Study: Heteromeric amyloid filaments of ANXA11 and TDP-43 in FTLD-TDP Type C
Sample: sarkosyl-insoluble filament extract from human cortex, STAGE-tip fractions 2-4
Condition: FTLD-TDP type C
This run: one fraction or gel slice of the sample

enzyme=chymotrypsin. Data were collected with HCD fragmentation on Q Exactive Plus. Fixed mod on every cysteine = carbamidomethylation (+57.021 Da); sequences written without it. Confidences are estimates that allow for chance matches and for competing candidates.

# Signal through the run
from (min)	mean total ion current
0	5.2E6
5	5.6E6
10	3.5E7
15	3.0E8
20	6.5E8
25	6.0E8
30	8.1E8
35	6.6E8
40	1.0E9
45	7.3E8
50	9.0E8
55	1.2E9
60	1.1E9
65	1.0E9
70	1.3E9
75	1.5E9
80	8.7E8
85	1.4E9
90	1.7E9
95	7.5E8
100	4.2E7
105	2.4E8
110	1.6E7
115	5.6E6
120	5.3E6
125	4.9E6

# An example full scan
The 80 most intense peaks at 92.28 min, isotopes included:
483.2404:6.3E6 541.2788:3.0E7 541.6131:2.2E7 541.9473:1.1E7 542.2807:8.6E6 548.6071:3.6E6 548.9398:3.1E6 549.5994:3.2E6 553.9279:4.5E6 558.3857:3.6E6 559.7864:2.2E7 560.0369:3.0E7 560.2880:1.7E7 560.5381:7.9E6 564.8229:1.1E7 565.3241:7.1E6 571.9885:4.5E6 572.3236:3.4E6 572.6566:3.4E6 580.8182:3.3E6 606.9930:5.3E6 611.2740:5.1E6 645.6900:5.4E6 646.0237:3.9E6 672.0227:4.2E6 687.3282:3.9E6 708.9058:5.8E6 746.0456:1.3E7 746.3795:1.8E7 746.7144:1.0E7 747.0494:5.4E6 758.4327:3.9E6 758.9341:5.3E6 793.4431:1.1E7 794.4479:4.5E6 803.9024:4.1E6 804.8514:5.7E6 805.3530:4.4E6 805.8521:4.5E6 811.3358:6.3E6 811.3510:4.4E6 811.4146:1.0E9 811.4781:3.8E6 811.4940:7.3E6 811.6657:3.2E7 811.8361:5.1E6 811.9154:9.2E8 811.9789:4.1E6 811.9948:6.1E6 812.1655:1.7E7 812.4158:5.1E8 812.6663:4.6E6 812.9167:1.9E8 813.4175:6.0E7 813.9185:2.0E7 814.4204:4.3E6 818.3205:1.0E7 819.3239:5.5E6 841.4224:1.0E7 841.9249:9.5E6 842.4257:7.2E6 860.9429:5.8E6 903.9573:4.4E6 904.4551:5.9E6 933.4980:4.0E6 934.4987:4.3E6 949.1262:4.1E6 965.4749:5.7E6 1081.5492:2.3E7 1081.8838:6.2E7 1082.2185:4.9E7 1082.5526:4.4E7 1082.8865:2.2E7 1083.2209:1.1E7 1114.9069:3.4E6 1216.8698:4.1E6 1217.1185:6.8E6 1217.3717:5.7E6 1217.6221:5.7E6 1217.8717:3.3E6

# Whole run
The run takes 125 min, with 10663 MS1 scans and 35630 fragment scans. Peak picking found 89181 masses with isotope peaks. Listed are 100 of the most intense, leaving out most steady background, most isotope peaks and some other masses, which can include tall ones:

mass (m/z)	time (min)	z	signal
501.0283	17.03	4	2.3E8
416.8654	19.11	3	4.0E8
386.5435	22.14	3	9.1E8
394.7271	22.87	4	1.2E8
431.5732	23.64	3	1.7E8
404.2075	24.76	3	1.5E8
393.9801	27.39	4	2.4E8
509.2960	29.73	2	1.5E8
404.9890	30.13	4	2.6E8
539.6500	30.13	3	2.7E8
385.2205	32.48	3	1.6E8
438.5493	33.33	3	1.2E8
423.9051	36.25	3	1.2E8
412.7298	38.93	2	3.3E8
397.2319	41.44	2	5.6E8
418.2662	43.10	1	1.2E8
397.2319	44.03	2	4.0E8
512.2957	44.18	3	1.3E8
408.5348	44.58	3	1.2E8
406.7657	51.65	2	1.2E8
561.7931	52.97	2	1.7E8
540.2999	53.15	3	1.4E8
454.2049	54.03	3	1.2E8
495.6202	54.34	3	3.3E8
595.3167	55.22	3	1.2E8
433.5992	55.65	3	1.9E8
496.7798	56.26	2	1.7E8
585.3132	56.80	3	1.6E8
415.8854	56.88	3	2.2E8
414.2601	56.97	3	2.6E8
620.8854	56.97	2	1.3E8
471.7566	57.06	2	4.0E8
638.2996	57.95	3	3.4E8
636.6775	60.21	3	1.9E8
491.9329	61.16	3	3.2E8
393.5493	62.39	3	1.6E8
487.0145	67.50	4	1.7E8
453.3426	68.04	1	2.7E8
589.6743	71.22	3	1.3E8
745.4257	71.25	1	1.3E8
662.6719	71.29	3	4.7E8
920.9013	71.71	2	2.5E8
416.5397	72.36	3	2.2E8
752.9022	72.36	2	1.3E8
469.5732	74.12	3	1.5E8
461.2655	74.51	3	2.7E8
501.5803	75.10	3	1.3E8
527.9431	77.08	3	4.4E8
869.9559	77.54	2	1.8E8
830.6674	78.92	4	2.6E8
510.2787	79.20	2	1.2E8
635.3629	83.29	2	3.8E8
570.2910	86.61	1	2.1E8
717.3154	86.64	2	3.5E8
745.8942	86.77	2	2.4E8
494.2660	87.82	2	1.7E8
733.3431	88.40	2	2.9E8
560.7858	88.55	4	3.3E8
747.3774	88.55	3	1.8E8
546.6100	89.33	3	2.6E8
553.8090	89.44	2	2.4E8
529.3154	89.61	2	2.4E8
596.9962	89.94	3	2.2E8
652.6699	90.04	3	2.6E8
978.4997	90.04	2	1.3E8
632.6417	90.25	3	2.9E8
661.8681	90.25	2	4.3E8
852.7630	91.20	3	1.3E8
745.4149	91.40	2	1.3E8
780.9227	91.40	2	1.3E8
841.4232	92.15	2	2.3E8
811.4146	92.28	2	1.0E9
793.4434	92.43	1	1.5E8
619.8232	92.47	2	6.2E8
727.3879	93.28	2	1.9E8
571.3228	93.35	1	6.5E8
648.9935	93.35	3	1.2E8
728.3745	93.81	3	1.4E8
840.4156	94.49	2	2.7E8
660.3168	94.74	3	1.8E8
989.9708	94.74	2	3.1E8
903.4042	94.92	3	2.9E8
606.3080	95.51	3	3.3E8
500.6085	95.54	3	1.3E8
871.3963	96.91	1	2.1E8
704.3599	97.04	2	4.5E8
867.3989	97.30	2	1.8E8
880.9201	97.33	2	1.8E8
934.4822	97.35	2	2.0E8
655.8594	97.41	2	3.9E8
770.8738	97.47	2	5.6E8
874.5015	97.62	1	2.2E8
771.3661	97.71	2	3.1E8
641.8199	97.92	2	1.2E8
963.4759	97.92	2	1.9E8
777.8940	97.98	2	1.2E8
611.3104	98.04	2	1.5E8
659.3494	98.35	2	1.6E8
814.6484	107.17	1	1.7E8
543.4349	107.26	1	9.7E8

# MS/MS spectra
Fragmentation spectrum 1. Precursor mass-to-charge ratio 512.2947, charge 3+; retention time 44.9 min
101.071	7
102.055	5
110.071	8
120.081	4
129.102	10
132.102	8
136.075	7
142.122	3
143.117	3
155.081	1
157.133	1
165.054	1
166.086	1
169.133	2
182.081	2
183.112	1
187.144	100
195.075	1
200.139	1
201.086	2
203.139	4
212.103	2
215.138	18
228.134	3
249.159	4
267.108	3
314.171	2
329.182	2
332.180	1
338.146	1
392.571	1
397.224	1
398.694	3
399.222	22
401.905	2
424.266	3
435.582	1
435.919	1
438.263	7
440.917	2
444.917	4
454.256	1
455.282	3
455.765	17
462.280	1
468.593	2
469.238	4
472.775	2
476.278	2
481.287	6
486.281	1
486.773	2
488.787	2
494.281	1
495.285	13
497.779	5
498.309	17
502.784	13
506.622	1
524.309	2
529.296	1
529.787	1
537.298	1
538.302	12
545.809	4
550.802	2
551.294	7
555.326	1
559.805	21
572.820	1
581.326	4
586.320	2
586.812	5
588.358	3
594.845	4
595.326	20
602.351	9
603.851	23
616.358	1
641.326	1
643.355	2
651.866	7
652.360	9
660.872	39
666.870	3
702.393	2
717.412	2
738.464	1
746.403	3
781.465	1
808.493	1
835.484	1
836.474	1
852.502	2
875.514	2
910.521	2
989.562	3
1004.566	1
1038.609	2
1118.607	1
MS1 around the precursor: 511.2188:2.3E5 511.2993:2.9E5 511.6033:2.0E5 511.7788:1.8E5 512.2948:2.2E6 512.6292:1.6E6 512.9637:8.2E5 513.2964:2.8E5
Interpreted peaks: 132.102: y1 | 203.139: y2 | 332.180: y3 | 469.238: y4 | 641.326: y6 | 910.521: y8 | 455.765: y8²⁺ | 1038.609: y9 | 555.326: y10²⁺ | 603.851: y11²⁺ | 660.872: y12²⁺ | 440.917: y12³⁺ | 717.412: y13²⁺ | 215.138: b2 | 329.182: b3 | 781.465: b7 | 498.309: b9²⁺ | 602.351: b11²⁺ | 666.870: b12²⁺ | 702.393: b13²⁺ | 314.171: y3-H2O | 594.845: y11-H2O²⁺ | 651.866: y12-H2O²⁺ | 652.360: y12-NH3²⁺ | 187.144: a2 | 506.622: precursor-NH3³⁺ | 200.139: int(AK) | 201.086: int(EA) | 212.103: int(NP) | 228.134: int(IN) | 267.108: int(HE) | 338.146: int(AHE) | 102.055: immonium E | 110.071: immonium H
Call: TINPAKRITAHEAL
Conf.: 99%
Protein: Calcium/calmodulin-dependent protein kinase type II subunit beta (CAMK2B, Q13554)

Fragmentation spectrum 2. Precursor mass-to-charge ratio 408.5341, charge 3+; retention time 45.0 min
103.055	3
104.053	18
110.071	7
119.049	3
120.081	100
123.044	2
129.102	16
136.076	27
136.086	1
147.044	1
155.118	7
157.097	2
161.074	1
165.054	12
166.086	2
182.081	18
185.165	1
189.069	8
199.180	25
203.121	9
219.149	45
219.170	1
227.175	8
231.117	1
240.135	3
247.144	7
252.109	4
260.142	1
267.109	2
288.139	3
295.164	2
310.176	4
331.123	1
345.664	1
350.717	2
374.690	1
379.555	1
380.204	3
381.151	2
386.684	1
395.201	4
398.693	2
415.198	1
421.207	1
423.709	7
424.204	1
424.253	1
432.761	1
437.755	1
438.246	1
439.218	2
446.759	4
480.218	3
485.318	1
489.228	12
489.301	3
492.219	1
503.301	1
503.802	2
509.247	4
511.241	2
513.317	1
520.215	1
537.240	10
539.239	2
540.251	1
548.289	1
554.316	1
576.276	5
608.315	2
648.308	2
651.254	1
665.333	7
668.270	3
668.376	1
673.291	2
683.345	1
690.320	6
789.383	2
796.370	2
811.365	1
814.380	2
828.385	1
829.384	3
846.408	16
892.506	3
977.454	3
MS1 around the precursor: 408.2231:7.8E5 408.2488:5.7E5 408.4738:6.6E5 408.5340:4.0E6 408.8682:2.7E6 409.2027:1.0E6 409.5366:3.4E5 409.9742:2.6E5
Interpreted peaks: 182.081: y1 | 310.176: y2 | 439.218: y3 | 576.276: y4 | 690.320: y5 | 345.664: y5²⁺ | 789.383: y6 | 395.201: y6²⁺ | 846.408: y7 | 423.709: y7²⁺ | 977.454: y8 | 489.228: y8²⁺ | 247.144: b2 | 421.207: y3-H2O | 673.291: y5-NH3 | 386.684: y6-NH3²⁺ | 829.384: y7-NH3 | 415.198: y7-NH3²⁺ | 480.218: y8-H2O²⁺ | 219.149: a2 | 129.102: int(GV-CO) | 157.097: int(GV) | 161.074: int(MG-CO) | 189.069: int(MG) | 203.121: int(VM-CO) | 231.117: int(VM) | 252.109: int(NH) | 267.109: int(HE) | 288.139: int(VMG) | 381.151: int(NHE) | 509.247: int(NHEK) | 104.053: immonium M | 110.071: immonium H | 120.081: immonium F | 136.076: immonium Y
Call: FVMGVNHEKY
Conf.: 99%
Protein: Glyceraldehyde-3-phosphate dehydrogenase (GAPDH, P04406)

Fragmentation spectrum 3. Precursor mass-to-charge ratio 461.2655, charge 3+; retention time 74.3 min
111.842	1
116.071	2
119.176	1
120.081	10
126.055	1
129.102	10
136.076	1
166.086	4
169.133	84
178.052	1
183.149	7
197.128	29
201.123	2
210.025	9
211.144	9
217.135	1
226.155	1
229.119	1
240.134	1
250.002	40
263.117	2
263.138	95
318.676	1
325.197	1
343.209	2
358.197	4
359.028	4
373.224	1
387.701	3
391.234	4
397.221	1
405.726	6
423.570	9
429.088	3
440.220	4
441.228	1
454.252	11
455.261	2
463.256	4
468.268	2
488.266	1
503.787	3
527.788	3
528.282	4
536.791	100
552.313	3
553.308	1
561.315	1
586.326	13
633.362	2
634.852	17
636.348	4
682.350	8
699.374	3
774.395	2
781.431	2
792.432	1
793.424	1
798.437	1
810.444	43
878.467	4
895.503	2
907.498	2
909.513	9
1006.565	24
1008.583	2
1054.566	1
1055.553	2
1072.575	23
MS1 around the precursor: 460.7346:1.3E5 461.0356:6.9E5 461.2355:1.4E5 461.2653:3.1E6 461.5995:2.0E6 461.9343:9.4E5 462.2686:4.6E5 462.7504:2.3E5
Interpreted peaks: 166.086: y1 | 263.138: y2 | 391.234: y3 | 633.362: y5 | 488.266: y8²⁺ | 1072.575: y9 | 536.791: y9²⁺ | 358.197: y9³⁺ | 586.326: y10²⁺ | 634.852: y11²⁺ | 423.570: y11³⁺ | 211.144: b2 | 373.224: y3-H2O | 1054.566: y9-H2O | 1055.553: y9-NH3 | 527.788: y9-H2O²⁺ | 528.282: y9-NH3²⁺ | 183.149: a2 | 455.261: precursor-H2O³⁺ | 169.133: int(PV-CO) | 197.128: int(PV) | 201.123: int(DL-CO) | 226.155: int(KP) | 229.119: int(DL) | 325.197: int(PAR) | 553.308: int(PARDL) | 636.348: int(PVPARD) | 682.350: int(PARDLE) | 120.081: immonium F
Call: IPVPARDLEKPF
Conf.: 99%
Protein: Elongation factor Tu, mitochondrial (TUFM, P49411)

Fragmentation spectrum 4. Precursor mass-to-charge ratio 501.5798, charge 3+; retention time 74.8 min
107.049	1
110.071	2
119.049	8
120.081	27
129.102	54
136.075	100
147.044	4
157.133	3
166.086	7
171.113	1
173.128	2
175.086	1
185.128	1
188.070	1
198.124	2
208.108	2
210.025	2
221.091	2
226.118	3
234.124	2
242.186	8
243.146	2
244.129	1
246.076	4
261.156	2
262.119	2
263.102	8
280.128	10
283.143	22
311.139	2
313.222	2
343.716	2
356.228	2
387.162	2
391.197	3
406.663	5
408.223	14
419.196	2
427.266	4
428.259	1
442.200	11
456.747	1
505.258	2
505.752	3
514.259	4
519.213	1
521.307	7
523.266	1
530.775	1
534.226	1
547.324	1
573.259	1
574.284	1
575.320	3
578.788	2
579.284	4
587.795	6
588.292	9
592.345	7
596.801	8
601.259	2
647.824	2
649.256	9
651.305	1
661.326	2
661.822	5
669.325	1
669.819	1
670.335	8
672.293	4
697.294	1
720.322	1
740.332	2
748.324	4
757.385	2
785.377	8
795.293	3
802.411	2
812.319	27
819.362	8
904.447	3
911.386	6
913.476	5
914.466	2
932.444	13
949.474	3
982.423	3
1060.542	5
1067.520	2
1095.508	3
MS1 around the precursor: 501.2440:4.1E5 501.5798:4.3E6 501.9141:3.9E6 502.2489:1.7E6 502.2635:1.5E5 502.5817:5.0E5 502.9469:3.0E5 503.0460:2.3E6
Interpreted peaks: 166.086: y1 | 280.128: y2 | 408.223: y3 | 521.307: y4 | 261.156: y4²⁺ | 592.345: y5 | 596.801: y10²⁺ | 670.335: y11²⁺ | 311.139: b2 | 697.294: b5 | 812.319: b6 | 406.663: b6²⁺ | 911.386: b7 | 982.423: b8 | 1095.508: b9 | 669.325: b11²⁺ | 262.119: y2-H2O | 263.102: y2-NH3 | 391.197: y3-NH3 | 575.320: y5-NH3 | 904.447: y8-NH3 | 1060.542: y9-NH3 | 530.775: y9-NH3²⁺ | 587.795: y10-H2O²⁺ | 588.292: y10-NH3²⁺ | 661.326: y11-H2O²⁺ | 661.822: y11-NH3²⁺ | 795.293: b6-NH3 | 283.143: a2 | 1067.520: a9 | 157.133: int(AL-CO) | 171.113: int(VA) | 185.128: int(AL) | 242.186: int(LK) | 243.146: int(KN) | 313.222: int(ALK) | 356.228: int(LKN) | 387.162: int(DRD) | 427.266: int(ALKN) | 534.226: int(FDRD) | 120.081: immonium F | 136.075: immonium Y
Call: YFDRDDVALKNF
Conf.: 99%
Protein: Ferritin heavy chain (FTH1, P02794)

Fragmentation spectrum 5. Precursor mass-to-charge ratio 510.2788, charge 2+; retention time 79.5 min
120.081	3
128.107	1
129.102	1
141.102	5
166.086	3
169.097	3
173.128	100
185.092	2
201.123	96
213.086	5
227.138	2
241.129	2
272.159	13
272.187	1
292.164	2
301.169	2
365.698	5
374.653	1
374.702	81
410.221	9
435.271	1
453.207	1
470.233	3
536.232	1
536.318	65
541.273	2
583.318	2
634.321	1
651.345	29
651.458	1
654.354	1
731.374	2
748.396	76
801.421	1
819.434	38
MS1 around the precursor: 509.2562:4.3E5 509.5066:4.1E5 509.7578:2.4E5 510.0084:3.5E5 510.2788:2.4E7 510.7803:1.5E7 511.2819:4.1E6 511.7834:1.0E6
Interpreted peaks: 166.086: y1 | 435.271: y3 | 536.318: y4 | 651.345: y5 | 748.396: y6 | 374.702: y6²⁺ | 819.434: y7 | 410.221: y7²⁺ | 201.123: b2 | 272.159: b3 | 634.321: y5-NH3 | 731.374: y6-NH3 | 365.698: y6-H2O²⁺ | 801.421: y7-H2O | 173.128: a2 | 141.102: int(AP-CO) | 169.097: int(AP) | 185.092: int(PD-CO) | 213.086: int(PD) | 470.233: int(PDTR) | 583.318: int(PDTRL) | 120.081: immonium F
Call: SLAPDTRLF
Conf.: 99%
Protein: Guanine nucleotide-binding protein G(I)/G(S)/G(T) subunit beta-1 (GNB1, P62873)

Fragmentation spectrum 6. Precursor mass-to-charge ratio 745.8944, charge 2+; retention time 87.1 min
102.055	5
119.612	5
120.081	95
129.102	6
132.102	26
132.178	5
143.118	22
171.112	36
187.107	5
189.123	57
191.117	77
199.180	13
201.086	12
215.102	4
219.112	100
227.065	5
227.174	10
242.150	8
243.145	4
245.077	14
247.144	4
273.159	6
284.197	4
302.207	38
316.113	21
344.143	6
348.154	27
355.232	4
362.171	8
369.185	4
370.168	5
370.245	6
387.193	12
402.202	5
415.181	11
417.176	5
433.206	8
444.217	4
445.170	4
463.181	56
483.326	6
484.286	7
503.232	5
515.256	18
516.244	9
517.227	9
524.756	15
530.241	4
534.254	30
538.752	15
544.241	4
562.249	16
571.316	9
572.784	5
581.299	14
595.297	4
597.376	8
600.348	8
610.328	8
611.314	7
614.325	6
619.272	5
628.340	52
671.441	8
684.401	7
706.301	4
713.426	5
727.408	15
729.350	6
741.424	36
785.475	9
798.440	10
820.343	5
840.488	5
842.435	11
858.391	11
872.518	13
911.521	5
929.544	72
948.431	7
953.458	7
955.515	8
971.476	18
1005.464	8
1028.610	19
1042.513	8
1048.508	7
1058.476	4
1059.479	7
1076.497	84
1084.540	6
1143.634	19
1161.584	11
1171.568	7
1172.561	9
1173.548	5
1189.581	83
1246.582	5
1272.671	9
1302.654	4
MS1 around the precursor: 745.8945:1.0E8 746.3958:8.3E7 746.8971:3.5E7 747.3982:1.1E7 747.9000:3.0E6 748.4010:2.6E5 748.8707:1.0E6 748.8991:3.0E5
Interpreted peaks: 132.102: y1 | 189.123: y2 | 302.207: y3 | 671.441: y7 | 872.518: y9 | 929.544: y10 | 1028.610: y11 | 1143.634: y12 | 1272.671: y13 | 219.112: b2 | 348.154: b3 | 463.181: b4 | 562.249: b5 | 619.272: b6 | 706.301: b7 | 820.343: b8 | 948.431: b9 | 1005.464: b10 | 503.232: b10²⁺ | 1076.497: b11 | 538.752: b11²⁺ | 1189.581: b12 | 595.297: b12²⁺ | 1302.654: b13 | 171.112: y2-H2O | 284.197: y3-H2O | 911.521: y10-H2O | 445.170: b4-H2O | 544.241: b5-H2O | 1058.476: b11-H2O | 1059.479: b11-NH3 | 530.241: b11-NH3²⁺ | 1171.568: b12-H2O | 1172.561: b12-NH3 | 191.117: a2 | 534.254: a5 | 1048.508: a11 | 1161.584: a12 | 187.107: int(DV-CO) | 199.180: int(II-CO) | 201.086: int(AE) | 215.102: int(DV) | 227.065: int(ED-H2O) | 227.174: int(II) | 242.150: int(GAI) | 243.145: int(NK) | 245.077: int(ED) | 316.113: int(AED) | 344.143: int(EDV) | 355.232: int(GAII) | 370.245: int(KGAI) | 415.181: int(AEDV) | 102.055: immonium E | 120.081: immonium F
Call: FAEDVGSNKGAIIGL
Conf.: 99%
Protein: Amyloid-beta precursor protein (APP, P05067)

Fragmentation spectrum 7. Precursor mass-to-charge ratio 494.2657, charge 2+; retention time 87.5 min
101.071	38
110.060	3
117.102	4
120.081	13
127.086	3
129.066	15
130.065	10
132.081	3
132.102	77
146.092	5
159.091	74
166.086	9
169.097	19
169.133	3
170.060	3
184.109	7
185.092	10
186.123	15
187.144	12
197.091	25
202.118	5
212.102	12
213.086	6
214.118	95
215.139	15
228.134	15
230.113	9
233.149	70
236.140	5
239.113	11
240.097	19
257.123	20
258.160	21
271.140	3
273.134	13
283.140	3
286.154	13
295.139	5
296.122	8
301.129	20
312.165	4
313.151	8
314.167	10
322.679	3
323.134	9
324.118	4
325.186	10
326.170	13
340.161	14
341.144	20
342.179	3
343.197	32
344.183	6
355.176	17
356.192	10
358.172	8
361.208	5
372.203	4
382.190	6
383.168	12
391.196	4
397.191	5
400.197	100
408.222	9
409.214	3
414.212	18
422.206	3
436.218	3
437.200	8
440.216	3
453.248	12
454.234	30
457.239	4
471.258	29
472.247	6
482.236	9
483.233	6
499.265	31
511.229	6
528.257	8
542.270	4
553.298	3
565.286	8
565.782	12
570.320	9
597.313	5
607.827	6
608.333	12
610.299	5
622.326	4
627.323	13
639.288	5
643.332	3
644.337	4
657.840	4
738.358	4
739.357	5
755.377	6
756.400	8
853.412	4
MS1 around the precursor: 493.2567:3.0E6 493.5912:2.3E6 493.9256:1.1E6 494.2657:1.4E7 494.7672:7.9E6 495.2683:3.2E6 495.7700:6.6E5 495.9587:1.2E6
Interpreted peaks: 132.102: y1 | 233.149: y2 | 361.208: y3 | 214.118: b2 | 400.197: b3 | 499.265: b4 | 627.323: b5 | 755.377: b6 | 215.139: y2-H2O | 343.197: y3-H2O | 344.183: y3-NH3 | 471.258: y4-H2O | 570.320: y5-H2O | 756.400: y6-H2O | 197.091: b2-NH3 | 382.190: b3-H2O | 383.168: b3-NH3 | 482.236: b4-NH3 | 610.299: b5-NH3 | 738.358: b6-NH3 | 186.123: a2 | 372.203: a3 | 202.118: int(QT-CO) | 212.102: int(QT-H2O) | 228.134: int(VQ) | 230.113: int(QT) | 257.123: int(QQ) | 258.160: int(WV-CO) | 273.134: int(NW-CO) | 286.154: int(WV) | 301.129: int(NW) | 340.161: int(QQT-H2O) | 356.192: int(VQQ) | 358.172: int(QQT) | 414.212: int(WVQ) | 457.239: int(VQQT) | 528.257: int(NWVQ) | 542.270: int(WVQQ) | 101.071: immonium Q | 159.091: immonium W
Call: VNWVQQTL
Conf.: 99%
Protein: Chymotrypsinogen A (P00766, Bos taurus), a common contaminant

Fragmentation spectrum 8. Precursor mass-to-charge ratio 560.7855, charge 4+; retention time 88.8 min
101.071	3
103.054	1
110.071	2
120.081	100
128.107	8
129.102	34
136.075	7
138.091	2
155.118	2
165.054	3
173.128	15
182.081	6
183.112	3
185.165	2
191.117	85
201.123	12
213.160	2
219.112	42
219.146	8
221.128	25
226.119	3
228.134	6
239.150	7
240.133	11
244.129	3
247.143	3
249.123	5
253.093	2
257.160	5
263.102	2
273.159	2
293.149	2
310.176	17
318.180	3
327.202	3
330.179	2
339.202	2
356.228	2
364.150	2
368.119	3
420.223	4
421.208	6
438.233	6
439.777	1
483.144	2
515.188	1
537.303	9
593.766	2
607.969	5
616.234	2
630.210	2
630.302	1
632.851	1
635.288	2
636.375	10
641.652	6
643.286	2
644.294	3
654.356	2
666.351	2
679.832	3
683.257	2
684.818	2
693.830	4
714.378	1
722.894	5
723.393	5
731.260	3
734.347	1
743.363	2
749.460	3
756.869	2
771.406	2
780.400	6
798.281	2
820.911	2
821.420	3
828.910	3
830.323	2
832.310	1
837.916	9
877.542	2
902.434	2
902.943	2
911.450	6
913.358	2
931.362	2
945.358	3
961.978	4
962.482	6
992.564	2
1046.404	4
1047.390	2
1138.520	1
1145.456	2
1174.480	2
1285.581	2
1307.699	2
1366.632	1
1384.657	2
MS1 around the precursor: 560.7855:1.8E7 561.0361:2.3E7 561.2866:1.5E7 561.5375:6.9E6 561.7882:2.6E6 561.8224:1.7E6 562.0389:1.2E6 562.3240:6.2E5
Interpreted peaks: 182.081: y1 | 310.176: y2 | 438.233: y3 | 537.303: y4 | 636.375: y5 | 749.460: y6 | 877.542: y7 | 992.564: y8 | 1307.699: y11 | 654.356: y11²⁺ | 722.894: y12²⁺ | 780.400: y13²⁺ | 837.916: y14²⁺ | 911.450: y15²⁺ | 607.969: y15³⁺ | 961.978: y16²⁺ | 641.652: y16³⁺ | 219.112: b2 | 318.180: b3 | 293.149: y2-NH3 | 420.223: y3-H2O | 421.208: y3-NH3 | 714.378: y12-NH3²⁺ | 771.406: y13-H2O²⁺ | 828.910: y14-H2O²⁺ | 902.434: y15-H2O²⁺ | 902.943: y15-NH3²⁺ | 191.117: a2 | 173.128: int(VT-CO) | 183.112: int(VT-H2O) | 185.165: int(IV-CO) | 201.123: int(VT) | 213.160: int(IV) | 219.146: int(FV-CO) | 221.128: int(TF-CO) | 228.134: int(VQ) | 244.129: int(DK) | 247.143: int(FV) | 249.123: int(TF) | 253.093: int(DH) | 257.160: int(QK) | 263.102: int(FD) | 327.202: int(VVQ) | 356.228: int(VQK) | 364.150: int(TFD) | 368.119: int(DDH) | 483.144: int(DDHD) | 515.188: int(FDDH) | 101.071: immonium Q | 110.071: immonium H | 120.081: immonium F | 136.075: immonium Y | 723.393: y12²⁺ M+1 | 962.482: y16²⁺ M+1
Call: AFVTFDDHDTVDKIVVQKY
Conf.: 99%
Protein: Heterogeneous nuclear ribonucleoprotein A3 (HNRNPA3, P51991)

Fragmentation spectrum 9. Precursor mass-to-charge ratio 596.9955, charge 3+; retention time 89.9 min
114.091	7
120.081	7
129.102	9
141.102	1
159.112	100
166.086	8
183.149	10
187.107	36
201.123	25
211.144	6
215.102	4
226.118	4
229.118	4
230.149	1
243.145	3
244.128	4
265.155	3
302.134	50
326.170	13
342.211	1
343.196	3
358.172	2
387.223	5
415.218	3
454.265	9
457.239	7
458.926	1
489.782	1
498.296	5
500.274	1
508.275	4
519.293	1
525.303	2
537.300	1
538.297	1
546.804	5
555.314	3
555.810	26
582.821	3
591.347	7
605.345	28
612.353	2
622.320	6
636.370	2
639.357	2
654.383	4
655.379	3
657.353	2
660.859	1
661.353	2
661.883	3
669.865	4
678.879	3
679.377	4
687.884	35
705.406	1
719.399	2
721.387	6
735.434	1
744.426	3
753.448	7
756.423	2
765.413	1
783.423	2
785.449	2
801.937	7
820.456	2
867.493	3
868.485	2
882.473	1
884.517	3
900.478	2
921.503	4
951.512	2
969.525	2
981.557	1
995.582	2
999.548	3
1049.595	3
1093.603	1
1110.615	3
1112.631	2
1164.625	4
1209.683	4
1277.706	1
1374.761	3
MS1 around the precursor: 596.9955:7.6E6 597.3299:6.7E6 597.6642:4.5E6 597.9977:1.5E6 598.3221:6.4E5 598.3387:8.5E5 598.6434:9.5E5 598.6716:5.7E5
Interpreted peaks: 166.086: y1 | 265.155: y2 | 508.275: y4 | 622.320: y5 | 721.387: y6 | 820.456: y7 | 921.503: y8 | 1049.595: y9 | 525.303: y9²⁺ | 1164.625: y10 | 582.821: y10²⁺ | 1277.706: y11 | 639.357: y11²⁺ | 1374.761: y12 | 687.884: y12²⁺ | 744.426: y13²⁺ | 801.937: y14²⁺ | 187.107: b2 | 302.134: b3 | 415.218: b4 | 969.525: b9 | 705.406: b13²⁺ | 678.879: y12-H2O²⁺ | 679.377: y12-NH3²⁺ | 951.512: b9-H2O | 159.112: a2 | 387.223: a4 | 183.149: int(IP-CO) | 201.123: int(TV) | 211.144: int(IP) | 215.102: int(VD) | 229.118: int(DI) | 230.149: int(KT) | 243.145: int(NK) | 244.128: int(DK) | 326.170: int(DIP) | 342.211: int(VNK) | 343.196: int(KDV) | 358.172: int(NKD) | 454.265: int(PLDK) | 457.239: int(VNKD) | 555.314: int(PLDKT) | 654.383: int(PLDKTV) | 120.081: immonium F
Call: SVDIPLDKTVVNKDVF
Conf.: 99%
Protein: Large ribosomal subunit protein eL27 (RPL27, P61353)

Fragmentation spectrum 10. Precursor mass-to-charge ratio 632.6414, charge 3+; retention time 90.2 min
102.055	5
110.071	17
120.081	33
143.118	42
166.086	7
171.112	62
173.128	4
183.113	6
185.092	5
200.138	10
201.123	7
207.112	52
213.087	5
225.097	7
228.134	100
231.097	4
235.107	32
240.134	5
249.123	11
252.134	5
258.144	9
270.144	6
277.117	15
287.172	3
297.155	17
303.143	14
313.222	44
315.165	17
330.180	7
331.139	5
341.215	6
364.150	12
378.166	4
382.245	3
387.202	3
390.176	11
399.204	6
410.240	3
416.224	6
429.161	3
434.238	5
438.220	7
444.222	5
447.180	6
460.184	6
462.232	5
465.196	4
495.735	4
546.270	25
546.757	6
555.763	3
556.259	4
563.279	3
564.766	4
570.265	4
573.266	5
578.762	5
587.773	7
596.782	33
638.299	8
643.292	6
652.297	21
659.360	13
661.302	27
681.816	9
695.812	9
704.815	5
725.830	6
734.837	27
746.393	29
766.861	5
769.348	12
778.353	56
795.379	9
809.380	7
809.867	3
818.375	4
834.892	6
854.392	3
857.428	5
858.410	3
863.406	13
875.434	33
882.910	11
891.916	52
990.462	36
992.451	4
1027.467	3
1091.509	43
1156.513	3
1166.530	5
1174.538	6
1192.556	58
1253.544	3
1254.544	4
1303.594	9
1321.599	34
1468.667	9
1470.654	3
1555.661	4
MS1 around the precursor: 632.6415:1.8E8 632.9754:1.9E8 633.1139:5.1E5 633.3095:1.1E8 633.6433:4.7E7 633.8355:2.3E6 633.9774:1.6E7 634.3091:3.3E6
Interpreted peaks: 166.086: y1 | 303.143: y2 | 390.176: y3 | 659.360: y5 | 746.393: y6 | 875.434: y7 | 438.220: y7²⁺ | 990.462: y8 | 495.735: y8²⁺ | 1091.509: y9 | 1192.556: y10 | 596.782: y10²⁺ | 1321.599: y11 | 661.302: y11²⁺ | 1468.667: y12 | 734.837: y12²⁺ | 778.353: y13²⁺ | 834.892: y14²⁺ | 863.406: y15²⁺ | 891.916: y16²⁺ | 171.112: b2 | 228.134: b3 | 341.215: b4 | 857.428: y7-H2O | 858.410: y7-NH3 | 1174.538: y10-H2O | 587.773: y10-H2O²⁺ | 1303.594: y11-H2O | 652.297: y11-H2O²⁺ | 725.830: y12-H2O²⁺ | 769.348: y13-H2O²⁺ | 854.392: y15-H2O²⁺ | 882.910: y16-H2O²⁺ | 410.240: b5-H2O | 143.118: a2 | 200.138: a3 | 313.222: a4 | 173.128: int(LS-CO) | 183.113: int(LS-H2O) | 201.123: int(LS) | 207.112: int(SF-CO) | 213.087: int(ET-H2O) | 225.097: int(SH) | 231.097: int(ET) | 235.107: int(SF) | 240.134: int(GLS-H2O) | 249.123: int(FE-CO) | 258.144: int(GLS) | 277.117: int(FE) | 315.165: int(GGLS) | 364.150: int(SFE) | 378.166: int(FET) | 465.196: int(SFET) | 102.055: immonium E | 110.071: immonium H | 120.081: immonium F
Call: IGGLSFETTDESLRSHF
Conf.: 99%
Protein: Heterogeneous nuclear ribonucleoprotein A1 (HNRNPA1, P09651) (or a close relative)

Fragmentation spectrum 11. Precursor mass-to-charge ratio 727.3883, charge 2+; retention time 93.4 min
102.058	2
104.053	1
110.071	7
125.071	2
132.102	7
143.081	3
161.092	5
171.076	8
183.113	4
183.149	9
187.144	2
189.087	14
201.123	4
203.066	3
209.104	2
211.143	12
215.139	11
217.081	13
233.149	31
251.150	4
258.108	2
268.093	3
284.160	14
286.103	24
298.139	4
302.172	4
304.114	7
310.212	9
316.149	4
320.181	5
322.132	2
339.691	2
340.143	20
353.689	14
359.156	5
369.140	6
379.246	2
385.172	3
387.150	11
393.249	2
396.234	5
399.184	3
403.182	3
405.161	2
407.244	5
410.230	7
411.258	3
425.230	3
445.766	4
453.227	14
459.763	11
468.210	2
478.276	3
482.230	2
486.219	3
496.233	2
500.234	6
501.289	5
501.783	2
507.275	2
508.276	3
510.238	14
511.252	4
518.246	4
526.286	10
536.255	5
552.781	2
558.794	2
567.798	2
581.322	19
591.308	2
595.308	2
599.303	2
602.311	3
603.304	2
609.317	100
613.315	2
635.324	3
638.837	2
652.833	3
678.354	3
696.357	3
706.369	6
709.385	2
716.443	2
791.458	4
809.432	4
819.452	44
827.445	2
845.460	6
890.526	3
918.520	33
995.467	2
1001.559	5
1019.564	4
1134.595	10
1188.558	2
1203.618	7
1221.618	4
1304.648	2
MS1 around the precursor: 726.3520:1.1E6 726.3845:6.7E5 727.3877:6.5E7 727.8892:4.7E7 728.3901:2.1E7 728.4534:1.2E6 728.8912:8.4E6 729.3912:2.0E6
Interpreted peaks: 132.102: y1 | 233.149: y2 | 320.181: y3 | 536.255: y5 | 635.324: y6 | 845.460: y8 | 1001.559: y10 | 340.143: b3 | 453.227: b4 | 609.317: b6 | 706.369: b7 | 353.689: b7²⁺ | 819.452: b8 | 410.230: b8²⁺ | 918.520: b9 | 459.763: b9²⁺ | 1019.564: b10 | 1134.595: b11 | 567.798: b11²⁺ | 1221.618: b12 | 215.139: y2-H2O | 302.172: y3-H2O | 518.246: y5-H2O | 827.445: y8-H2O | 322.132: b3-H2O | 591.308: b6-H2O | 558.794: b11-H2O²⁺ | 1203.618: b12-H2O | 602.311: b12-H2O²⁺ | 652.833: b13-H2O²⁺ | 425.230: a4 | 581.322: a6 | 791.458: a8 | 890.526: a9 | 161.092: int(ST-CO) | 171.076: int(ST-H2O) | 183.113: int(VT-H2O) | 183.149: int(PI-CO) | 189.087: int(ST) | 201.123: int(VT) | 203.066: int(DS) | 209.104: int(AH) | 211.143: int(PI) | 217.081: int(TD) | 251.150: int(HL) | 286.103: int(TDS-H2O) | 298.139: int(VTD-H2O) | 304.114: int(TDS) | 310.212: int(VPI) | 316.149: int(VTD) | 403.182: int(VTDS) | 405.161: int(TDST) | 411.258: int(PIVT) | 526.286: int(PIVTD) | 613.315: int(PIVTDS) | 104.053: immonium M | 110.071: immonium H
Call: MAHLGVPIVTDSTL
Conf.: 99%
Protein: Syntaxin-binding protein 1 (STXBP1, P61764)

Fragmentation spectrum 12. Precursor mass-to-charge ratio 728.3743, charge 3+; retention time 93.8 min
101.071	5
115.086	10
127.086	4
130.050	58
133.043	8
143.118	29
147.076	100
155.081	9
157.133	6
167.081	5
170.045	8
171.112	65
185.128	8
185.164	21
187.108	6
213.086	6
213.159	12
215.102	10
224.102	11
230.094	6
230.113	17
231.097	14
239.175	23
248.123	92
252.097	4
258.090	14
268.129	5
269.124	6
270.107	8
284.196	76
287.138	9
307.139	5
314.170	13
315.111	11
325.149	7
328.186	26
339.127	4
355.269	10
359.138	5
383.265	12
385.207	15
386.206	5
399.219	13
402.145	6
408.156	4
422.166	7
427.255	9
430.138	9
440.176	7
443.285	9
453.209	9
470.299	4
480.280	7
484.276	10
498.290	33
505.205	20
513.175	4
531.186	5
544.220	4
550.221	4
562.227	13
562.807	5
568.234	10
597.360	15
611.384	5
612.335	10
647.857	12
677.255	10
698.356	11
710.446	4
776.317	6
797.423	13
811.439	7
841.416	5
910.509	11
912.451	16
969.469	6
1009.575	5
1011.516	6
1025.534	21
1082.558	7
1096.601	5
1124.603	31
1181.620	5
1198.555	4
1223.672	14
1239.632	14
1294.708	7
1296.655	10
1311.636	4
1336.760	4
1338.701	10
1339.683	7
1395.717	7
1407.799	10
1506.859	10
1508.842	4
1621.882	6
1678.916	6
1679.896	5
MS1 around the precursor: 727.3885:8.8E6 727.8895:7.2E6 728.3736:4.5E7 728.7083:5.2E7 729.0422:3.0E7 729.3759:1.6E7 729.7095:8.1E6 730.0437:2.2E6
Interpreted peaks: 147.076: y1 | 248.123: y2 | 408.156: y3 | 505.205: y4 | 562.227: y5 | 677.255: y6 | 776.317: y7 | 171.112: b2 | 284.196: b3 | 383.265: b4 | 498.290: b5 | 597.360: b6 | 710.446: b7 | 1223.672: b11 | 612.335: b11²⁺ | 1294.708: b12 | 647.857: b12²⁺ | 1407.799: b13 | 1506.859: b14 | 1621.882: b15 | 811.439: b15²⁺ | 1678.916: b16 | 130.050: y1-NH3 | 230.113: y2-H2O | 231.097: y2-NH3 | 544.220: y5-H2O | 480.280: b5-H2O | 143.118: a2 | 355.269: a4 | 470.299: a5 | 127.086: int(GP-CO) | 155.081: int(GP) | 157.133: int(AI-CO) | 185.128: int(AI) | 185.164: int(IV-CO) | 187.108: int(VD-CO) | 213.159: int(IV) | 215.102: int(VD) | 230.094: int(PC-CO) | 258.090: int(PC) | 270.107: int(DGP) | 314.170: int(VDV) | 315.111: int(GPC) | 328.186: int(IVD) | 359.138: int(PCT) | 385.207: int(LVDG) | 427.255: int(IVDV) | 430.138: int(DGPC) | 101.071: immonium Q | 133.043: immonium C(cam)
Call: VAIVDVIDQNRALVDGPCTQ
Conf.: 99%
Protein: Large ribosomal subunit protein eL14 (RPL14, P50914)

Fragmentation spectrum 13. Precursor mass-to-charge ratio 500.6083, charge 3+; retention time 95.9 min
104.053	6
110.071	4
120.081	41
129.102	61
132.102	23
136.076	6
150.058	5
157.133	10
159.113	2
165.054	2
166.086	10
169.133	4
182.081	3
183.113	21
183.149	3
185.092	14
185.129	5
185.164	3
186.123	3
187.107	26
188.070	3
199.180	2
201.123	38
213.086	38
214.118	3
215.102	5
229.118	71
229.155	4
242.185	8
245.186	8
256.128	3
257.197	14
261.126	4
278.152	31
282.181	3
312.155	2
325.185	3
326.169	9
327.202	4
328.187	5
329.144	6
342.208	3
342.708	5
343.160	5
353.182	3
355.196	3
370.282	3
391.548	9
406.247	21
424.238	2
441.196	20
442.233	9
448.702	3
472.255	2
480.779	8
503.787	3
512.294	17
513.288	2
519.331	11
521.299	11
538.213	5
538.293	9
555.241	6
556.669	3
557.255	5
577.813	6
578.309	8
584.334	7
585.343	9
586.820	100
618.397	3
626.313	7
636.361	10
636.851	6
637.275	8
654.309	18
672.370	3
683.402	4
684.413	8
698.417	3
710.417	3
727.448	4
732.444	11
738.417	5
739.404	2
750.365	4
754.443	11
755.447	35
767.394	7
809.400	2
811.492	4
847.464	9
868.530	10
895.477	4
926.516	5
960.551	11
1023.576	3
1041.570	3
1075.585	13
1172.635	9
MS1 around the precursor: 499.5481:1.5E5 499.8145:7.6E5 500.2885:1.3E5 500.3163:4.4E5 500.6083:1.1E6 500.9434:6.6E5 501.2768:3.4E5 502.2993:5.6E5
Interpreted peaks: 150.058: y1 | 278.152: y2 | 406.247: y3 | 519.331: y4 | 618.397: y5 | 732.444: y6 | 847.464: y7 | 424.238: y7²⁺ | 960.551: y8 | 480.779: y8²⁺ | 1075.585: y9 | 538.293: y9²⁺ | 1172.635: y10 | 586.820: y10²⁺ | 391.548: y10³⁺ | 229.118: b2 | 328.187: b3 | 261.126: y2-NH3 | 577.813: y10-H2O²⁺ | 578.309: y10-NH3²⁺ | 750.365: b7-H2O | 201.123: a2 | 312.155: int(DVP) | 326.169: int(PDL) | 327.202: int(NVI) | 329.144: int(DNV) | 343.160: int(LDN) | 370.282: int(IKK) | 441.196: int(PDLD) | 555.241: int(PDLDN) | 654.309: int(PDLDNV) | 104.053: immonium M
Call: LDVPDLDNVIKKM
Conf.: 99%
Protein: Very-long-chain 3-oxoacyl-CoA reductase (HSD17B12, Q53GQ0)

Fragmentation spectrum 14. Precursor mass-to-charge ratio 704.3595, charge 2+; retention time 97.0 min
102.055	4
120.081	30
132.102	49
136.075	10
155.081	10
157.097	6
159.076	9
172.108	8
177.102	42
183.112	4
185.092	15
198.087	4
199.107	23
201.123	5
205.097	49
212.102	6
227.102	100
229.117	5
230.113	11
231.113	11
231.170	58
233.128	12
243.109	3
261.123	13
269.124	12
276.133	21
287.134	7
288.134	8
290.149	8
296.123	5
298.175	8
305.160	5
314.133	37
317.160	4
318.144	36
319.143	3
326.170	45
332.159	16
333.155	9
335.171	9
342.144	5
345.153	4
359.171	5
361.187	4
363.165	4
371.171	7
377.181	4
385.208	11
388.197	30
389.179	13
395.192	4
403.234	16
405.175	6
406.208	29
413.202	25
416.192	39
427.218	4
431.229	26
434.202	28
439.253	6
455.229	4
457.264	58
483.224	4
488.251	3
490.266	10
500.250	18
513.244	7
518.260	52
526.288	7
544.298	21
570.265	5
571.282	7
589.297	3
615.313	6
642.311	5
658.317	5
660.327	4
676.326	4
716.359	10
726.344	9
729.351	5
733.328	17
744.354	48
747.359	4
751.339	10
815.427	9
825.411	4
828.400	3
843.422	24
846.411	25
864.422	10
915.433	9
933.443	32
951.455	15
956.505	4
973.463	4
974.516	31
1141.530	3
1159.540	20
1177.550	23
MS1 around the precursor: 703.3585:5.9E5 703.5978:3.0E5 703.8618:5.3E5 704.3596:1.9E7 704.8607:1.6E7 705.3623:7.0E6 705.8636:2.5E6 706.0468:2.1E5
Interpreted peaks: 132.102: y1 | 231.170: y2 | 457.264: y4 | 544.298: y5 | 974.516: y9 | 205.097: b2 | 276.133: b3 | 333.155: b4 | 434.202: b5 | 751.339: b8 | 864.422: b9 | 951.455: b10 | 1177.550: b12 | 439.253: y4-H2O | 526.288: y5-H2O | 956.505: y9-H2O | 416.192: b5-H2O | 513.244: b6-H2O | 570.265: b7-H2O | 733.328: b8-H2O | 846.411: b9-H2O | 933.443: b10-H2O | 1159.540: b12-H2O | 177.102: a2 | 305.160: a4 | 406.208: a5 | 155.081: int(PG) | 157.097: int(SP-CO) | 159.076: int(GT) | 183.112: int(LS-H2O) | 185.092: int(SP) | 199.107: int(TP) | 201.123: int(LS) | 212.102: int(AGT-H2O) | 227.102: int(PE) | 229.117: int(EV) | 230.113: int(AGT) | 296.123: int(SPE-H2O) | 298.175: int(LSP) | 314.133: int(SPE) | 318.144: int(PGY) | 326.170: int(PEV) | 377.181: int(FAGT) | 413.202: int(SPEV) | 427.218: int(LSPE) | 431.229: int(PGYL) | 518.260: int(PGYLS) | 615.313: int(PGYLSP) | 102.055: immonium E | 120.081: immonium F | 136.075: immonium Y
Call: GFAGTPGYLSPEVL
Conf.: 99%
Protein: Calcium/calmodulin-dependent protein kinase type II subunit alpha (CAMK2A, Q9UQM7) (or a close relative)

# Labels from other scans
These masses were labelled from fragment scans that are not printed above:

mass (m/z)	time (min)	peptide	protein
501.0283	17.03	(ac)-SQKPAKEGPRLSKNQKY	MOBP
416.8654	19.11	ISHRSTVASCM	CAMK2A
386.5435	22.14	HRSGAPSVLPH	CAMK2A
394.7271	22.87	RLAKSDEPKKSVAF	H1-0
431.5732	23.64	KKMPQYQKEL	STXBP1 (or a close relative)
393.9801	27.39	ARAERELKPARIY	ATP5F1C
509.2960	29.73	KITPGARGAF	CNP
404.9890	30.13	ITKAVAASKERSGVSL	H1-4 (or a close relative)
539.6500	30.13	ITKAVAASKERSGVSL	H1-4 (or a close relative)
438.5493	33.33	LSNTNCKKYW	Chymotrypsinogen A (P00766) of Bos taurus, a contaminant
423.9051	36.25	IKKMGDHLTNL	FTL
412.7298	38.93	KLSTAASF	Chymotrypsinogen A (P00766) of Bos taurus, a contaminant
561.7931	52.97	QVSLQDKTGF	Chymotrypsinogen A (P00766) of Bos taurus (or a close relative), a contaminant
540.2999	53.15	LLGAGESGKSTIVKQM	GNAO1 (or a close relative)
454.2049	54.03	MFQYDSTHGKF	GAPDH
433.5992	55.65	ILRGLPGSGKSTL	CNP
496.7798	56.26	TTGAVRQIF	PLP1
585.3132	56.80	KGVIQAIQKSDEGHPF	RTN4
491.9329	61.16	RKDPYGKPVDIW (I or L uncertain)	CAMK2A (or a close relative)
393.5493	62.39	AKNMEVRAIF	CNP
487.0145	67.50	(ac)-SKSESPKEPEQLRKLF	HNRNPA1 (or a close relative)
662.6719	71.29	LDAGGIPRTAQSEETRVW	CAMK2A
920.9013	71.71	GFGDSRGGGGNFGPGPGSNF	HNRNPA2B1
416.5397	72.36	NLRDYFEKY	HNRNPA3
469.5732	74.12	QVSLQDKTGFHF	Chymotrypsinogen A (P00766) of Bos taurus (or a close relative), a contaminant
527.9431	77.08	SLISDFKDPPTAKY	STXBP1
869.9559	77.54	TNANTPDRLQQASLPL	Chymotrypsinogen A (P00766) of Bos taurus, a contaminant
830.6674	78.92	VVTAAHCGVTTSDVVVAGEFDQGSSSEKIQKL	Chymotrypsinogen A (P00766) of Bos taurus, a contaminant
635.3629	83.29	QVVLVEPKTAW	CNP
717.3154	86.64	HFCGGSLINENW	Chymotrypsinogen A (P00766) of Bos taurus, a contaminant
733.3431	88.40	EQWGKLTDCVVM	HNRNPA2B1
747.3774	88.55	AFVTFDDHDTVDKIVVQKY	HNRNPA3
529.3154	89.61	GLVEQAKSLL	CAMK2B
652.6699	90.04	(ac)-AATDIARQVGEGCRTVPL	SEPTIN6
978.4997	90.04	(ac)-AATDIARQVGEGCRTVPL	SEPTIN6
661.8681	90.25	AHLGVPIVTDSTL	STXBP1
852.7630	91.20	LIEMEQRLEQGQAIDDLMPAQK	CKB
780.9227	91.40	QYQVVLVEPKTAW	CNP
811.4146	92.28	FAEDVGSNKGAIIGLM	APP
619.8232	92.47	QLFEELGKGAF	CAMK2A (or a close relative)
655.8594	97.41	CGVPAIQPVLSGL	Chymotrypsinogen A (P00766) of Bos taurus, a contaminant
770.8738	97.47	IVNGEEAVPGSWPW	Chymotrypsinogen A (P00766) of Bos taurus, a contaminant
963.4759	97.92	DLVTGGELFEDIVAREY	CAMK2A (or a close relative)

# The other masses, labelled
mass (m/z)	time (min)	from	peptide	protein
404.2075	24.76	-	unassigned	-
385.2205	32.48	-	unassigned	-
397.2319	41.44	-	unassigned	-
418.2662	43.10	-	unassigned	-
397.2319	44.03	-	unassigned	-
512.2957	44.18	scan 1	TINPAKRITAHEAL	CAMK2B
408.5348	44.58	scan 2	FVMGVNHEKY	GAPDH
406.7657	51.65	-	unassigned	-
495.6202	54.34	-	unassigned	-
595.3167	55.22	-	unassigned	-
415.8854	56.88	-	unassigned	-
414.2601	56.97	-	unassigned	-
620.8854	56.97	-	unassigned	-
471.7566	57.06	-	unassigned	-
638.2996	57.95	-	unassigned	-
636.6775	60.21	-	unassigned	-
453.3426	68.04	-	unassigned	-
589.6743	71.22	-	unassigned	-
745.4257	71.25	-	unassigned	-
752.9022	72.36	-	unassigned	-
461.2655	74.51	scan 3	IPVPARDLEKPF	TUFM
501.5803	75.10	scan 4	YFDRDDVALKNF	FTH1
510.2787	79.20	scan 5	SLAPDTRLF	GNB1
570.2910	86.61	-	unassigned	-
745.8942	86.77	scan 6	FAEDVGSNKGAIIGL	APP
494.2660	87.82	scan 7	VNWVQQTL	Chymotrypsinogen A (P00766) of Bos taurus, a contaminant
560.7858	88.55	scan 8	AFVTFDDHDTVDKIVVQKY	HNRNPA3
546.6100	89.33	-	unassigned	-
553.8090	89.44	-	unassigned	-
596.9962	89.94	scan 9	SVDIPLDKTVVNKDVF	RPL27
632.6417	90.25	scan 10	IGGLSFETTDESLRSHF	HNRNPA1 (or a close relative)
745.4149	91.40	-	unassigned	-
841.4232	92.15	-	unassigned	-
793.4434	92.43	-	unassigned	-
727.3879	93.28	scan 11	MAHLGVPIVTDSTL	STXBP1
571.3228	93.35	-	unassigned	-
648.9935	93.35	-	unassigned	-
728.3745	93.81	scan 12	VAIVDVIDQNRALVDGPCTQ	RPL14
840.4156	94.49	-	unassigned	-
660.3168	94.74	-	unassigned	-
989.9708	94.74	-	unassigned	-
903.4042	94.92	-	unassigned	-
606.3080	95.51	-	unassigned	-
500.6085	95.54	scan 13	LDVPDLDNVIKKM	HSD17B12
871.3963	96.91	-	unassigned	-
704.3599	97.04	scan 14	GFAGTPGYLSPEVL	CAMK2A (or a close relative)
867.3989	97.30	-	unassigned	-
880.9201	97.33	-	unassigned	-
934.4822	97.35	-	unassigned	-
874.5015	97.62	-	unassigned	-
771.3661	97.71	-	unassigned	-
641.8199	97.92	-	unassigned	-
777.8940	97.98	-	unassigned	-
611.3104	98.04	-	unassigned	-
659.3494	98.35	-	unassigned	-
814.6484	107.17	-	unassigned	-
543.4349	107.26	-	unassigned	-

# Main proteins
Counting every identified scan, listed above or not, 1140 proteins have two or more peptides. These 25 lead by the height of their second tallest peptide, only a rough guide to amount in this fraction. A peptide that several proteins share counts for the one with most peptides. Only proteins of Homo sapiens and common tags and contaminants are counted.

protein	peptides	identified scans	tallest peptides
Calcium/calmodulin-dependent protein kinase type II subunit alpha (CAMK2A, Q9UQM7)	104	362	9.1E8 6.2E8 4.7E8
Syntaxin-binding protein 1 (STXBP1, P61764)	76	166	4.4E8 4.3E8 1.9E8
Chymotrypsinogen A (P00766, Bos taurus), a common contaminant	61	163	5.6E8 3.9E8 3.5E8
Heterogeneous nuclear ribonucleoprotein A1 (HNRNPA1, P09651) (or a close relative)	26	45	2.9E8 2.8E8 1.7E8
Heterogeneous nuclear ribonucleoproteins A2/B1 (HNRNPA2B1, P22626)	51	157	2.9E8 2.5E8 1.1E8
Amyloid-beta precursor protein (APP, P05067)	20	93	1.0E9 2.4E8 4.4E7
Heterogeneous nuclear ribonucleoprotein A3 (HNRNPA3, P51991)	30	71	3.3E8 2.2E8 9.7E7
2',3'-cyclic-nucleotide 3'-phosphodiesterase (CNP, P09543)	79	183	3.8E8 1.9E8 1.6E8
Calcium/calmodulin-dependent protein kinase type II subunit beta (CAMK2B, Q13554)	50	96	2.4E8 1.3E8 7.2E7
Ferritin heavy chain (FTH1, P02794)	30	87	1.9E8 1.3E8 8.7E7
Glyceraldehyde-3-phosphate dehydrogenase (GAPDH, P04406)	42	102	2.4E8 1.2E8 1.2E8
Elongation factor Tu, mitochondrial (TUFM, P49411)	45	88	2.7E8 1.1E8 8.6E7
Dihydropyrimidinase-related protein 2 (DPYSL2, Q16555)	30	49	1.2E8 1.1E8 4.6E7
Histone H1.4 (H1-4, P10412) (or a close relative)	17	38	2.7E8 1.1E8 6.9E7
Septin-11 (SEPTIN11, Q9NVA2)	51	145	1.1E8 1.0E8 8.4E7
Myelin proteolipid protein (PLP1, P60201)	37	69	1.7E8 1.0E8 9.9E7
ATP synthase F(1) complex subunit gamma, mitochondrial (ATP5F1C, P36542)	26	58	2.4E8 9.9E7 7.3E7
Very-long-chain 3-oxoacyl-CoA reductase (HSD17B12, Q53GQ0)	34	69	1.3E8 9.7E7 8.6E7
Creatine kinase B-type (CKB, P12277)	28	55	1.3E8 9.1E7 3.6E7
Large ribosomal subunit protein eL27 (RPL27, P61353)	9	23	2.2E8 8.5E7 2.0E7
Ferritin light chain (FTL, P02792)	16	35	1.2E8 8.4E7 5.7E7
Histone H3.3 (H3-3A, P84243)	11	19	1.1E8 8.2E7 4.8E7
Matrin-3 (MATR3, P43243)	29	55	8.8E7 7.9E7 4.1E7
Tubulin alpha-1B chain (TUBA1B, P68363) (or a close relative)	46	80	7.9E7 7.2E7 5.5E7
Heterogeneous nuclear ribonucleoprotein U (HNRNPU, Q00839)	31	51	1.1E8 7.2E7 2.2E7